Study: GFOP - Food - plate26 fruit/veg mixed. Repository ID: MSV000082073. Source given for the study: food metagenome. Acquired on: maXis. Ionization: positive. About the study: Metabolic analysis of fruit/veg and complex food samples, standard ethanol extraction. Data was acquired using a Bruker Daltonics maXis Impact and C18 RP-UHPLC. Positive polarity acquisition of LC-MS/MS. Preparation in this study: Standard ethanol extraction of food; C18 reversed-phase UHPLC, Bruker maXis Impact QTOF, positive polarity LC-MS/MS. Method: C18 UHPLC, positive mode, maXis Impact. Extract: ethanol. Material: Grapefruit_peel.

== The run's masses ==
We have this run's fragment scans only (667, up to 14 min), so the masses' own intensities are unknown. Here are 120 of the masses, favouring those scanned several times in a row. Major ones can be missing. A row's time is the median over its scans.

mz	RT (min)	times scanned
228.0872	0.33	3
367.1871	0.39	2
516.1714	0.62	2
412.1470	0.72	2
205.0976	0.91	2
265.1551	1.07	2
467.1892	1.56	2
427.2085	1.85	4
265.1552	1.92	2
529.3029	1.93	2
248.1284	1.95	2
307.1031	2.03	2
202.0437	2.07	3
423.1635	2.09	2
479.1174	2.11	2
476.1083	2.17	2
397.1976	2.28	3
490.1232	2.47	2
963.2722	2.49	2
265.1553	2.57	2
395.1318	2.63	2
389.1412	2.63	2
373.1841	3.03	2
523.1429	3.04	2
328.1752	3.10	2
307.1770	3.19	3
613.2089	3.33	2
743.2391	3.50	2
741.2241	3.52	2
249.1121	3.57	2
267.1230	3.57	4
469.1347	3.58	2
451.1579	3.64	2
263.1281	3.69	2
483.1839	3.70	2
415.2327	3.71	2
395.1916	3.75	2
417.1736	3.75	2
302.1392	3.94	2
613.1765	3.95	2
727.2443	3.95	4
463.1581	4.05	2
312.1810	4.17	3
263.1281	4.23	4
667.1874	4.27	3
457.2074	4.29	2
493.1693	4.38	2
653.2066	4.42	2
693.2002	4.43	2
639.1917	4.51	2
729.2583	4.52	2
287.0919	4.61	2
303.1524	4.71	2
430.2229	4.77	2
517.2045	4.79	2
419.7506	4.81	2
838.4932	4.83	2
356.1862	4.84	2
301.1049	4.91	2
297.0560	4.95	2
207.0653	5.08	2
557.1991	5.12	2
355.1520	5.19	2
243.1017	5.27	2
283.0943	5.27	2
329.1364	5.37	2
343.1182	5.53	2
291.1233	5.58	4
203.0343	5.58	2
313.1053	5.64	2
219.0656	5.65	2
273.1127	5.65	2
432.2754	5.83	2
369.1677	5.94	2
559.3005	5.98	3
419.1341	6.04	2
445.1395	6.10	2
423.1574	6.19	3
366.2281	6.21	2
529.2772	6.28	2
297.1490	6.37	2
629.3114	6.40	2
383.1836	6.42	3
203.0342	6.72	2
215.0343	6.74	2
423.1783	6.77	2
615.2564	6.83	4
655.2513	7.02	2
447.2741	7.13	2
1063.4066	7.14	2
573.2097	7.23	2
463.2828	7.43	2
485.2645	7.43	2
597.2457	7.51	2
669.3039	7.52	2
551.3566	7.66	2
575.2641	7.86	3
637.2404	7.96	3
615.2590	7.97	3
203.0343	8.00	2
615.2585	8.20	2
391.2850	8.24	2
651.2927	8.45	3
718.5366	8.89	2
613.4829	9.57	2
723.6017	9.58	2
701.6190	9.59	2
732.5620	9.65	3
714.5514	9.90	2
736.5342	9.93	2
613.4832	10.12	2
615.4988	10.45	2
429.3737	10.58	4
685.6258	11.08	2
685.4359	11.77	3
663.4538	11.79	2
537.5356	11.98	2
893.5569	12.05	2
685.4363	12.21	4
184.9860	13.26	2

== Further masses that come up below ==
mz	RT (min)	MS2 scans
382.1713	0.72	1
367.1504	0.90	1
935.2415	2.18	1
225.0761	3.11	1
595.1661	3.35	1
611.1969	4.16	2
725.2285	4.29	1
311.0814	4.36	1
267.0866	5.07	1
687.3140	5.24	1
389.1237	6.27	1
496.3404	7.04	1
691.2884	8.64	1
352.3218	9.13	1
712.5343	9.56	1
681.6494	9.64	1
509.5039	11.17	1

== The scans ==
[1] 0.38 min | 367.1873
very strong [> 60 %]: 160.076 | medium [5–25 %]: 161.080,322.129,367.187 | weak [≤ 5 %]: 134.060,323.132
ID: Tentatively CN(C)CCc1c[nH]c2ccc(OC3OC(CO)C(O)C(O)C3O)cc12 or a related isomer (C18H26N2O6, [M+H]+). Confidence 0.54.
Assigned peaks: 367.187 C18H27N2O6+ precursor; 322.129 C16H20NO6+ loss of C2H7N; 160.076 C10H10NO+

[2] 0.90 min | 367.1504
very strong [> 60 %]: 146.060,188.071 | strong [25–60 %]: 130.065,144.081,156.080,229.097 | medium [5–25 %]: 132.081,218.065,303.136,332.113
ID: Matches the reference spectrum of 1-beta-D-Glucopyranosyl-L-tryptophan. Formula C17H22N2O7, ion [M+H]+, structure NC(Cc1cn(C2OC(CO)C(O)C(O)C2O)c2ccccc12)C(=O)O. Belongs to Nucleosides, nucleotides, and analogues / Nucleoside and nucleotide analogues.
Assigned peaks: 332.113 C17H18NO6+ loss of H2O + NH3; 229.097 C13H13N2O2+; 218.065 C8H12NO6+; 188.071 C11H10NO2+; 156.080 C11H10N+; 146.060 C9H8NO+; 144.081 C10H10N+; 132.081 C9H10N+; 130.065 C9H8N+ indolylmethyl (quinolinium)

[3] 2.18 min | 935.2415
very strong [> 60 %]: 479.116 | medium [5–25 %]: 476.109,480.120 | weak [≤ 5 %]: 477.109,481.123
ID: Tentatively apiosylskimmin, O=c1ccc2ccc(OC3OC(COC4OCC(O)(CO)C4O)C(O)C(O)C3O)cc2o1 or a related isomer (C20H24O12, [2M+Na]+). This ion alone may not settle the call. Confidence 0.53.
Assigned peaks: 479.116 C20H24NaO12+; 476.109 C24H21NaO9+•

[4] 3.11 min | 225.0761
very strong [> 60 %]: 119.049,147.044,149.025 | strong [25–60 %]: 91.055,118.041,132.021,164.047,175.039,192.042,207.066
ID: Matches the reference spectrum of Sinapic acid. Formula C11H12O5, ion [M+H]+, structure COc1cc(C=CC(=O)O)cc(OC)c1O. (Cinnamic acids and derivatives).
Assigned peaks: 207.066 C11H11O4+ loss of H2O; 192.042 C10H8O4+•; 175.039 C10H7O3+; 164.047 C9H8O3+•; 147.044 C9H7O2+ coumaroyl acylium; 119.049 C8H7O+; 118.041 C8H6O+•; 91.055 C7H7+ benzyl/tropylium

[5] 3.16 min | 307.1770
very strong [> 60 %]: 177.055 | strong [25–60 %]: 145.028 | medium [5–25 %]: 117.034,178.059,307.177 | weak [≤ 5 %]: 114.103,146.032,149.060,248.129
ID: [M+H]+ of Feruloyl agmatine (C15H22N4O3); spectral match. COc1cc(C=CC(=O)NCCCCN=C(N)N)ccc1O. Compound class: Phenylpropanoids and polyketides > Cinnamic acids and derivatives.
Assigned peaks: 307.177 C15H23N4O3+ precursor; 248.129 C14H18NO3+ from *CCCCNC(=O)C=Cc1ccc(O)c(OC)c1; 177.055 C10H9O3+ feruloyl acylium; 149.060 C9H9O2+ from *C=Cc1ccc(O)c(OC)c1; 145.028 C9H5O2+; 117.034 C8H5O+; 114.103 C5H12N3+ from *CCCCN=C(N)N

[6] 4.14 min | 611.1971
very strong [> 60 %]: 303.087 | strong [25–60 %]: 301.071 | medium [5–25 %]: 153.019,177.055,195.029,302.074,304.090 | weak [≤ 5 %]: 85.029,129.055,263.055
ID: [M+H]+, C28H34O15, COc1ccc(C2CC(=O)c3c(O)cc(OC4OC(COC5OC(C)C(O)C(O)C5O)C(O)C(O)C4O)cc3O2)cc1O, Hesperidin [level 2] The isomer Neohesperidin (COc1ccc(C2CC(=O)c3c(O)cc(OC4OC(CO)C(O)C(O)C4OC4OC(C)C(O)C(O)C4O)cc3O2)cc1O) fits about as well. (Flavonoids).
Assigned peaks: 303.087 C16H15O6+; 301.071 C16H13O6+; 263.055 C13H11O6+; 195.029 C9H7O5+; 177.055 C10H9O3+; 153.019 C7H5O4+; 129.055 C6H9O3+; 85.029 C4H5O2+

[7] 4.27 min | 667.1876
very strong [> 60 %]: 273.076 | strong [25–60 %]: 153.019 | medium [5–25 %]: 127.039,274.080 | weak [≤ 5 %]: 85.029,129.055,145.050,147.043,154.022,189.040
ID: [M+H]+ of C30H34O17; probably 6''-O-Malonylnaringin, CC1OC(OC2C(Oc3cc(O)c4c(c3)OC(c3ccc(O)cc3)CC4=O)OC(COC(=O)CC(=O)O)C(O)C2O)C(O)C(O)C1O or a near isomer. Confidence 0.72. Class: Flavonoids.
Assigned peaks: 273.076 C15H13O5+; 153.019 C7H5O4+; 127.039 C6H7O3+

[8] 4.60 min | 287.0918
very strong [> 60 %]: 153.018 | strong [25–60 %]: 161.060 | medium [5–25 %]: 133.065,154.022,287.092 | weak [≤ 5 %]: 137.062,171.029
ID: [M+H]+ of isosakuranetin (C16H14O5); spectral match. c1(O)cc(O)cc2c1C(=O)CC(c1ccc(OC)cc1)O2. (Phenylpropanoids and polyketides / Flavonoids).
Assigned peaks: 287.092 C16H15O5+ precursor; 161.060 C10H9O2+; 153.018 C7H5O4+; 133.065 C9H9O+

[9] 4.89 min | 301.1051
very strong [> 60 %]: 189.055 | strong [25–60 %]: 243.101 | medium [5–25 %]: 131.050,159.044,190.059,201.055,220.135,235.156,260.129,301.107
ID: [M+Na]+ of C15H18O5; probably Meranzin, COc1ccc2ccc(=O)oc2c1CC(O)C(C)(C)O or a near isomer. Confidence 0.76. Class: Coumarins and derivatives.
Assigned peaks: 301.107 C15H18NaO5+ precursor; 243.101 C13H16NaO3+ loss of C2H2O2; 201.055 C12H9O3+; 189.055 C11H9O3+; 159.044 C10H7O2+; 131.050 C9H7O+
Ranked candidates for C15H18O5 [M+Na]+: Meranzin, COc1ccc2ccc(=O)oc2c1CC(O)C(C)(C)O 36%; 8-(2,3-dihydroxypentyl)-7-methoxychromen-2-one, CCC(O)C(O)Cc1c(OC)ccc2ccc(=O)oc12 5%; other 59%

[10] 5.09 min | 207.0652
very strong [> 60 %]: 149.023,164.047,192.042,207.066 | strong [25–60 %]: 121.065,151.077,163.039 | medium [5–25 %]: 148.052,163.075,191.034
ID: Level 2: Citropten | C11H10O4 | [M+H]+ | COc1cc(OC)c2ccc(=O)oc2c1. Belongs to Phenylpropanoids and polyketides > Coumarins and derivatives.
Assigned peaks: 207.066 C11H11O4+ precursor; 192.042 C10H8O4+•; 191.034 C10H7O4+ loss of CH4; 164.047 C9H8O3+•; 163.075 C10H11O2+ loss of CO2; 163.039 C9H7O3+ loss of C2H4O; 151.077 C9H11O2+ loss of C2O2; 149.023 C8H5O3+ loss of C3H6O; 148.052 C9H8O2+•; 121.065 C8H9O+ loss of C3H2O3

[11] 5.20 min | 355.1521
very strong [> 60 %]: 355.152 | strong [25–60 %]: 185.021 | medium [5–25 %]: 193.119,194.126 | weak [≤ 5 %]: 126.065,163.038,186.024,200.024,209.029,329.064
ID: [M+Na]+ of C19H24O5; best candidate, uncertain: Marmin, CC(=CCOc1ccc2ccc(=O)oc2c1)CCC(O)C(C)(C)O. Confidence 0.66. Class: Coumarins and derivatives.
Assigned peaks: 355.152 C19H24NaO5+ precursor; 193.119 C10H18NaO2+; 185.021 C9H6NaO3+; 163.038 C9H7O3+
Ranked candidates for C19H24O5 [M+Na]+: Marmin, CC(=CCOc1ccc2ccc(=O)oc2c1)CCC(O)C(C)(C)O 66%; other 34%

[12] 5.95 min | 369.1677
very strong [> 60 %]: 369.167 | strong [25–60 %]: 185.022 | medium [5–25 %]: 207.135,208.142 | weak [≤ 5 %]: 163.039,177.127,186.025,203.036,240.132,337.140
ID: [M+Na]+ of C20H26O5; best candidate, uncertain: COC(C)(C)C(O)CCC(C)=CCOc1ccc2ccc(=O)oc2c1. Confidence 0.54.
Assigned peaks: 369.167 C20H26NaO5+ precursor; 337.140 C19H22NaO4+ loss of CH4O; 207.135 C11H20NaO2+; 185.022 C9H6NaO3+; 163.039 C9H7O3+
Ranked candidates for C20H26O5 [M+Na]+: COC(C)(C)C(O)CCC(C)=CCOc1ccc2ccc(=O)oc2c1 54%; other 46%

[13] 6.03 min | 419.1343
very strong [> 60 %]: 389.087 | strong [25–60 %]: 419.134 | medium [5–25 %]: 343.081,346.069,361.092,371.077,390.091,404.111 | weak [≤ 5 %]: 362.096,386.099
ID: Tentatively 7-Hydroxy-3,3',4',5,6,8-hexamethoxyflavone, COc1ccc(-c2oc3c(OC)c(O)c(OC)c(OC)c3c(=O)c2OC)cc1OC or a related isomer (C21H22O9, [M+H]+). Confidence 0.53. Class: Flavonoids.
Assigned peaks: 419.134 C21H23O9+ precursor; 404.111 C20H20O9+•; 389.087 C19H17O9+ loss of C2H6; 371.077 C19H15O8+; 361.092 C18H17O8+ loss of C3H6O; 343.081 C18H15O7+ loss of C3H8O2

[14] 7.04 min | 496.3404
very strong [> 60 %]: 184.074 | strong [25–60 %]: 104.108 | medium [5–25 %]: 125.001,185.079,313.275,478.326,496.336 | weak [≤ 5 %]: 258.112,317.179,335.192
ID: LPC 16:0, C24H50NO7P, [M+H]+; lysophosphatidylcholine by its class-specific fragments. Branching and the place of the chain on the backbone are not determined.
Assigned peaks: 496.336 C24H51NO7P+ precursor; 313.275 C19H37O3+; 184.074 C5H15NO4P+; 125.001 C2H6O4P+; 104.108 C5H14NO+

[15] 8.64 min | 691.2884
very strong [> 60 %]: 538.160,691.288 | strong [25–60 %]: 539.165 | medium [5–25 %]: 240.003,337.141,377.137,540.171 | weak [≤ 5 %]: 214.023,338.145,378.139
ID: Tentatively CC(=CCOc1c2c(cc3occc13)OC1(C=C2)OC(CCC(C)=CCOc2ccc3ccc(=O)oc3c2)C(C)(C)O1)CCC1OC1(C)C or a related isomer (C40H44O9, [M+Na]+). Confidence 0.51.
Assigned peaks: 691.288 C40H44NaO9+ precursor; 538.160 C30H27NaO8+•; 377.137 C21H22NaO5+; 337.141 C19H22NaO4+
Ranked candidates for C40H44O9 [M+Na]+: CC(=CCOc1c2c(cc3occc13)OC1(C=C2)OC(CCC(C)=CCOc2ccc3ccc(=O)oc3c2)C(C)(C)O1)CCC1OC1(C)C 30%; CC(=CCOc1ccc2c(c1)OC1(C=C2)OC(CCC(C)=CCOc2c3ccoc3cc3oc(=O)ccc23)C(C)(C)O1)CCC1OC1(C)C 14%; CC(=CCOc1coc2cc3c(cc12)C=CC1(O3)OC(CCC(C)=CCOc2ccc3ccc(=O)oc3c2)C(C)(C)O1)CCC1OC1(C)C 5%; CC(=CCOc1cccc2c1C=CC1(O2)OC(CCC(C)=CCOc2c3ccoc3cc3oc(=O)ccc23)C(C)(C)O1)CCC1OC1(C)C 5%; CC(=CCOC1=CC2(Oc3cc4occc4cc31)OC(CCC(C)=CCOc1ccc3ccc(=O)oc3c1)C(C)(C)O2)CCC1OC1(C)C 3%; other 43%

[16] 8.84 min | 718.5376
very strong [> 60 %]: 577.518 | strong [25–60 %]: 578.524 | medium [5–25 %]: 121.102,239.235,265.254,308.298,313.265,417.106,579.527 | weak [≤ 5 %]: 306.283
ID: phosphatidylethanolamine; PE 34:1; C39H76NO8P; [M+H]+.
Assigned peaks: 577.518 C37H69O4+; 265.254 C18H33O+; 121.102 C9H13+

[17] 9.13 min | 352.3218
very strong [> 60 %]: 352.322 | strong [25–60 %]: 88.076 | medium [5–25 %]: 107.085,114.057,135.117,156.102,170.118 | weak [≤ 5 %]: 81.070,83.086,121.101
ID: Tentatively 1-morpholin-4-yloctadec-9-en-1-one, CCCCCCCCC=CCCCCCCCC(=O)N1CCOCC1 or a related isomer (C22H41NO2, [M+H]+). Confidence 0.68.
Assigned peaks: 352.322 C22H42NO2+ precursor; 170.118 C9H16NO2+; 156.102 C8H14NO2+; 135.117 C10H15+; 121.101 C9H13+; 107.085 C8H11+; 88.076 C4H10NO+; 83.086 C6H11+; 81.070 C6H9+

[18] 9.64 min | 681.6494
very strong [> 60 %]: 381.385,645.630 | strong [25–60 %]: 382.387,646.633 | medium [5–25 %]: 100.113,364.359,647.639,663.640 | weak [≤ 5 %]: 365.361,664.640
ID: Tentatively CCCCCCC(O)CCCCCCCCCCC(=O)NCCCCCCNC(=O)CCCCCCCCCCC(O)CCCCCC or a related isomer (C42H84N2O4, [M+H]+). Confidence 0.51. Class: Fatty Acyls.
Assigned peaks: 663.640 C42H83N2O3+ loss of H2O; 645.630 C42H81N2O2+ loss of 2 H2O; 381.385 C24H49N2O+; 364.359 C24H46NO+; 100.113 C6H14N+

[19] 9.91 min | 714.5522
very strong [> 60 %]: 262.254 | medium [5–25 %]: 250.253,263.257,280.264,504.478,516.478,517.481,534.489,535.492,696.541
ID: A weak lead: HexCer 34:2;O3, C40H75NO9, [M+H]+. Confidence 0.53.
Assigned peaks: 696.541 C40H74NO8+ loss of H2O; 534.489 C34H64NO3+; 516.478 C34H62NO2+; 504.478 C33H62NO2+; 280.264 C18H34NO+; 262.254 C18H32N+; 250.253 C17H32N+

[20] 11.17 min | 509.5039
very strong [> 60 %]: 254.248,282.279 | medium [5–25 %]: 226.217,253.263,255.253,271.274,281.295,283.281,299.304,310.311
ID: Tentatively N-[2-(tetradecanoylamino)ethyl]hexadecanamide, CCCCCCCCCCCCCCCC(=O)NCCNC(=O)CCCCCCCCCCCCC or a related isomer (C32H64N2O2, [M+H]+). Confidence 0.50. Class: Fatty Acyls.
Assigned peaks: 310.311 C20H40NO+; 282.279 C18H36NO+; 281.295 C18H37N2+; 271.274 C16H35N2O+; 254.248 C16H32NO+; 226.217 C14H28NO+

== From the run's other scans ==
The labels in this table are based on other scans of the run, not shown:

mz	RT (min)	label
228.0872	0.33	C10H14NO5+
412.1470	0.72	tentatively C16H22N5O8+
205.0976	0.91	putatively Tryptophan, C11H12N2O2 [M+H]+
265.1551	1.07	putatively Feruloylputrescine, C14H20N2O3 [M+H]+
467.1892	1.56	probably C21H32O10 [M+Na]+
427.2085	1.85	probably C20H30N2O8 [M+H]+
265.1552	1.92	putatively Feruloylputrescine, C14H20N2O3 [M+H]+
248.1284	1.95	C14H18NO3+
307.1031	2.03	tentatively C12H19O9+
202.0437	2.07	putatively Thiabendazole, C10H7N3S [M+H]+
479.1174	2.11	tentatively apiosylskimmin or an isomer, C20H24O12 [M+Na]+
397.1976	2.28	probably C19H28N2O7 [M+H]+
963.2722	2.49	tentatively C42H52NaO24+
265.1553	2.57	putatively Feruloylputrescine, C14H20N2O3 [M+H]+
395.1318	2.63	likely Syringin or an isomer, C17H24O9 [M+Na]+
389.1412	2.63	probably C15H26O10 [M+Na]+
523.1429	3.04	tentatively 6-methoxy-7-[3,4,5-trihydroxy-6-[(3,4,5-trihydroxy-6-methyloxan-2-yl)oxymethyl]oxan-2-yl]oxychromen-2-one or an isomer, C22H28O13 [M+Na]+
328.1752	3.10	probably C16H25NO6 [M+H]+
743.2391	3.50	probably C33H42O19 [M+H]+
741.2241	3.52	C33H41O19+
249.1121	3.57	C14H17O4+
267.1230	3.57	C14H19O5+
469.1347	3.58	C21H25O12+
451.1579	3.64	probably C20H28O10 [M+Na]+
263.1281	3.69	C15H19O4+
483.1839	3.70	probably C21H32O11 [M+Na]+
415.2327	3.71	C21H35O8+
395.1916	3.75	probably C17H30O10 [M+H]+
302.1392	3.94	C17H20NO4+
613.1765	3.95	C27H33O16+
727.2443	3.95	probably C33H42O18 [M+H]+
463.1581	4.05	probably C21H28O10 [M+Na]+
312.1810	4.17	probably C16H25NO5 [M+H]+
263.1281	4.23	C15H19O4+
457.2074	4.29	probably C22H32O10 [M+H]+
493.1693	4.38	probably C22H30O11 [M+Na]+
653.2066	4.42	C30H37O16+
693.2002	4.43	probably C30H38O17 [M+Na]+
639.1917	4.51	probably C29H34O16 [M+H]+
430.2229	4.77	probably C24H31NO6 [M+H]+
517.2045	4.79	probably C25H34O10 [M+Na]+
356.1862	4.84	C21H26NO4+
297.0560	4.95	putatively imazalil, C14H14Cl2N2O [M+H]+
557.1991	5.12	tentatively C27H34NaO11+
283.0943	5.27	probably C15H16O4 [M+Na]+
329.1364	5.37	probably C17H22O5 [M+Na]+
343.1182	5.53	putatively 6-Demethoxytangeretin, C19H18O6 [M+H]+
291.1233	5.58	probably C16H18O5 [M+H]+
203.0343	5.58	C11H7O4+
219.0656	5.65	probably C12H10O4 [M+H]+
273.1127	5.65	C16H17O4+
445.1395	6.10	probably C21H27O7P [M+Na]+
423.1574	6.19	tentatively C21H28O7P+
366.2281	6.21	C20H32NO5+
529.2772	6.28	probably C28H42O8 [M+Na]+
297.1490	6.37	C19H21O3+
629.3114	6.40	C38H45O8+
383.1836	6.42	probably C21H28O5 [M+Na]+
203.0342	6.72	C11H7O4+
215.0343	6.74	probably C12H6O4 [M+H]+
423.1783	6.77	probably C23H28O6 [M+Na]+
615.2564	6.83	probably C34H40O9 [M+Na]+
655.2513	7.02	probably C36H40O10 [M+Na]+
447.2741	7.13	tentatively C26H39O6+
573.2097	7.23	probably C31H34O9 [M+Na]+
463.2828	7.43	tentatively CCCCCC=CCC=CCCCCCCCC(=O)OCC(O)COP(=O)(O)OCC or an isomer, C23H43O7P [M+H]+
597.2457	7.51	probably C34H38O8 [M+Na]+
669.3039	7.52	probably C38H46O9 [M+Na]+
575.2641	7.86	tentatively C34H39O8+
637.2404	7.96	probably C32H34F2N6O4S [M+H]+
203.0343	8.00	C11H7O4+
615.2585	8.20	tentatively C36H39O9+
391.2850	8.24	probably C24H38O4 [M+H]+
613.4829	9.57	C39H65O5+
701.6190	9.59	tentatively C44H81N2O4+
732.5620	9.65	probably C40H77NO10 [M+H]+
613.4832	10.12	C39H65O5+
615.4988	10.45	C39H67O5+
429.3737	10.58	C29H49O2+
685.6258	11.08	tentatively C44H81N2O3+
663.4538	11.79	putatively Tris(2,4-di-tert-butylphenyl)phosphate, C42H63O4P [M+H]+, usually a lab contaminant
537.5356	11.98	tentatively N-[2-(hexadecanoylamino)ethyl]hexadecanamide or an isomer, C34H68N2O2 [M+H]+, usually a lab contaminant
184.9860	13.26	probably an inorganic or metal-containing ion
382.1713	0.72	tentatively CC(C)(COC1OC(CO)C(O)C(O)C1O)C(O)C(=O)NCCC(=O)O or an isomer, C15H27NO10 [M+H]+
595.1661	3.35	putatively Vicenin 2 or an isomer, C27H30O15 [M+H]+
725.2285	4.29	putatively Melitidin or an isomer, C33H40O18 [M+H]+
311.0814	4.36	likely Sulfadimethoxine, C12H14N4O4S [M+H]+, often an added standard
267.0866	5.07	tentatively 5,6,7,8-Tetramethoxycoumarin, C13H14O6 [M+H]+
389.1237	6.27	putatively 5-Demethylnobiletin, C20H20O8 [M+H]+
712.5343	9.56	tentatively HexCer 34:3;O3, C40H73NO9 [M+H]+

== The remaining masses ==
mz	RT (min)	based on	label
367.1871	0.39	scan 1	tentatively CN(C)CCc1c[nH]c2ccc(OC3OC(CO)C(O)C(O)C3O)cc12 or an isomer, C18H26N2O6 [M+H]+
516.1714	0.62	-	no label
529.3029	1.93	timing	probably [2M+H]+ of the molecule that gives 265.1552 (putatively Feruloylputrescine)
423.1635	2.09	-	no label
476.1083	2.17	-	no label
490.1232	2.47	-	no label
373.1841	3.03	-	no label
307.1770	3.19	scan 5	putatively Feruloyl agmatine, C15H22N4O3 [M+H]+
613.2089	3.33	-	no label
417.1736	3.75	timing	probably [M+Na]+ of the molecule that gives 395.1916 (C17H30O10)
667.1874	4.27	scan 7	likely 6''-O-Malonylnaringin or an isomer, C30H34O17 [M+H]+
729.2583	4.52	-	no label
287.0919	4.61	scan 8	putatively isosakuranetin, C16H14O5 [M+H]+
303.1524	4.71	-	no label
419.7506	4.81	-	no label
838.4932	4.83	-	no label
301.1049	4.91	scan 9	likely Meranzin or an isomer, C15H18O5 [M+Na]+
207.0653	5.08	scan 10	putatively Citropten, C11H10O4 [M+H]+
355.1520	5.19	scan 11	tentatively Marmin, C19H24O5 [M+Na]+
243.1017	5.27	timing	probably [M+H-H2O]+ of the molecule that gives 283.0943 (C15H16O4)
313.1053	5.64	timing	probably [M+Na]+ of the molecule that gives 291.1233 (C16H18O5)
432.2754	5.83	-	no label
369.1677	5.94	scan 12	tentatively COC(C)(C)C(O)CCC(C)=CCOc1ccc2ccc(=O)oc2c1, C20H26O5 [M+Na]+
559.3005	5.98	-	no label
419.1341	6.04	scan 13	tentatively 7-Hydroxy-3,3',4',5,6,8-hexamethoxyflavone or an isomer, C21H22O9 [M+H]+
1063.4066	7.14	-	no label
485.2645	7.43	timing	probably [M+Na]+ of the molecule that gives 463.2828 (tentatively CCCCCC=CCC=CCCCCCCCC(=O)OCC(O)COP(=O)(O)OCC or an isomer)
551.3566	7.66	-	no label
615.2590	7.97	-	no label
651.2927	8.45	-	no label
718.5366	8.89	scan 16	PE 34:1, C39H76NO8P [M+H]+
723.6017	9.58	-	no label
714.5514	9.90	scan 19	tentatively HexCer 34:2;O3, C40H75NO9 [M+H]+
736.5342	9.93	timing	probably [M+Na]+ of the molecule that gives 714.5514 (tentatively HexCer 34:2;O3)
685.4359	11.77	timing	probably [M+Na]+ of the molecule that gives 663.4538 (putatively Tris(2,4-di-tert-butylphenyl)phosphate), usually a lab contaminant
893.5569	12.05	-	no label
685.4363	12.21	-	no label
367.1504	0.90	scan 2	putatively 1-beta-D-Glucopyranosyl-L-tryptophan, C17H22N2O7 [M+H]+
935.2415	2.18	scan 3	tentatively apiosylskimmin or an isomer, C20H24O12 [2M+Na]+
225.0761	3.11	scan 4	putatively Sinapic acid, C11H12O5 [M+H]+
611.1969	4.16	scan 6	putatively Hesperidin or an isomer, C28H34O15 [M+H]+
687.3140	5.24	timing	probably [2M+Na]+ of the molecule that gives 355.1520 (tentatively Marmin)
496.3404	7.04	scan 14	LPC 16:0, C24H50NO7P [M+H]+
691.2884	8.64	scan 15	tentatively CC(=CCOc1c2c(cc3occc13)OC1(C=C2)OC(CCC(C)=CCOc2ccc3ccc(=O)oc3c2)C(C)(C)O1)CCC1OC1(C)C or an isomer, C40H44O9 [M+Na]+
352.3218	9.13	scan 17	tentatively 1-morpholin-4-yloctadec-9-en-1-one or an isomer, C22H41NO2 [M+H]+, usually a lab contaminant
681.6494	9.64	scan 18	tentatively CCCCCCC(O)CCCCCCCCCCC(=O)NCCCCCCNC(=O)CCCCCCCCCCC(O)CCCCCC or an isomer, C42H84N2O4 [M+H]+, usually a lab contaminant
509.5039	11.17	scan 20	tentatively N-[2-(tetradecanoylamino)ethyl]hexadecanamide or an isomer, C32H64N2O2 [M+H]+, usually a lab contaminant

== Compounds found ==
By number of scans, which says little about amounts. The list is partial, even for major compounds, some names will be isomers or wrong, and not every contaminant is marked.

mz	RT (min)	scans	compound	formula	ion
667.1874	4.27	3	likely 6''-O-Malonylnaringin or an isomer	C30H34O17	[M+H]+
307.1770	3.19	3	putatively Feruloyl agmatine	C15H22N4O3	[M+H]+
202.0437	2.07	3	putatively Thiabendazole	C10H7N3S	[M+H]+
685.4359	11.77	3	putatively Tris(2,4-di-tert-butylphenyl)phosphate, usually a lab contaminant	C42H63O4P	probably [M+Na]+
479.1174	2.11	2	tentatively apiosylskimmin or an isomer	C20H24O12	[M+Na]+
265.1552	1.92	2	putatively Feruloylputrescine	C14H20N2O3	[M+H]+
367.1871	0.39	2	tentatively CN(C)CCc1c[nH]c2ccc(OC3OC(CO)C(O)C(O)C3O)cc12 or an isomer	C18H26N2O6	[M+H]+
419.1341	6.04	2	tentatively 7-Hydroxy-3,3',4',5,6,8-hexamethoxyflavone or an isomer	C21H22O9	[M+H]+
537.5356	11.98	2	tentatively N-[2-(hexadecanoylamino)ethyl]hexadecanamide or an isomer, usually a lab contaminant	C34H68N2O2	[M+H]+
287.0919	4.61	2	putatively isosakuranetin	C16H14O5	[M+H]+
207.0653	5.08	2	putatively Citropten	C11H10O4	[M+H]+
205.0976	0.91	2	putatively Tryptophan	C11H12N2O2	[M+H]+
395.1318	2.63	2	likely Syringin or an isomer	C17H24O9	[M+Na]+
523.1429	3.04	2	tentatively 6-methoxy-7-[3,4,5-trihydroxy-6-[(3,4,5-trihydroxy-6-methyloxan-2-yl)oxymethyl]oxan-2-yl]oxychromen-2-one or an isomer	C22H28O13	[M+Na]+
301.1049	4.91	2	likely Meranzin or an isomer	C15H18O5	[M+Na]+
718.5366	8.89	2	PE 34:1	C39H76NO8P	[M+H]+
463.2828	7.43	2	tentatively CCCCCC=CCC=CCCCCCCCC(=O)OCC(O)COP(=O)(O)OCC or an isomer	C23H43O7P	[M+H]+
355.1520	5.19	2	tentatively Marmin	C19H24O5	[M+Na]+
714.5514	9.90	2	tentatively HexCer 34:2;O3	C40H75NO9	[M+H]+
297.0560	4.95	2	putatively imazalil	C14H14Cl2N2O	[M+H]+
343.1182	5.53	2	putatively 6-Demethoxytangeretin	C19H18O6	[M+H]+
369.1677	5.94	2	tentatively COC(C)(C)C(O)CCC(C)=CCOc1ccc2ccc(=O)oc2c1	C20H26O5	[M+Na]+
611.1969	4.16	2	putatively Hesperidin or an isomer	C28H34O15	[M+H]+
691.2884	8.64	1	tentatively CC(=CCOc1c2c(cc3occc13)OC1(C=C2)OC(CCC(C)=CCOc2ccc3ccc(=O)oc3c2)C(C)(C)O1)CCC1OC1(C)C or an isomer	C40H44O9	[M+Na]+
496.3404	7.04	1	LPC 16:0	C24H50NO7P	[M+H]+
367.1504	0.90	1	putatively 1-beta-D-Glucopyranosyl-L-tryptophan	C17H22N2O7	[M+H]+
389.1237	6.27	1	putatively 5-Demethylnobiletin	C20H20O8	[M+H]+
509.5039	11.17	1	tentatively N-[2-(tetradecanoylamino)ethyl]hexadecanamide or an isomer, usually a lab contaminant	C32H64N2O2	[M+H]+
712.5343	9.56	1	tentatively HexCer 34:3;O3	C40H73NO9	[M+H]+
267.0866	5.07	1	tentatively 5,6,7,8-Tetramethoxycoumarin	C13H14O6	[M+H]+
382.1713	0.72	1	tentatively CC(C)(COC1OC(CO)C(O)C(O)C1O)C(O)C(=O)NCCC(=O)O or an isomer	C15H27NO10	[M+H]+
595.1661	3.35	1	putatively Vicenin 2 or an isomer	C27H30O15	[M+H]+
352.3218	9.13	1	tentatively 1-morpholin-4-yloctadec-9-en-1-one or an isomer, usually a lab contaminant	C22H41NO2	[M+H]+
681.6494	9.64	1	tentatively CCCCCCC(O)CCCCCCCCCCC(=O)NCCCCCCNC(=O)CCCCCCCCCCC(O)CCCCCC or an isomer, usually a lab contaminant	C42H84N2O4	[M+H]+
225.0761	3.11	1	putatively Sinapic acid	C11H12O5	[M+H]+
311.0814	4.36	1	likely Sulfadimethoxine, often an added standard	C12H14N4O4S	[M+H]+
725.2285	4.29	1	putatively Melitidin or an isomer	C33H40O18	[M+H]+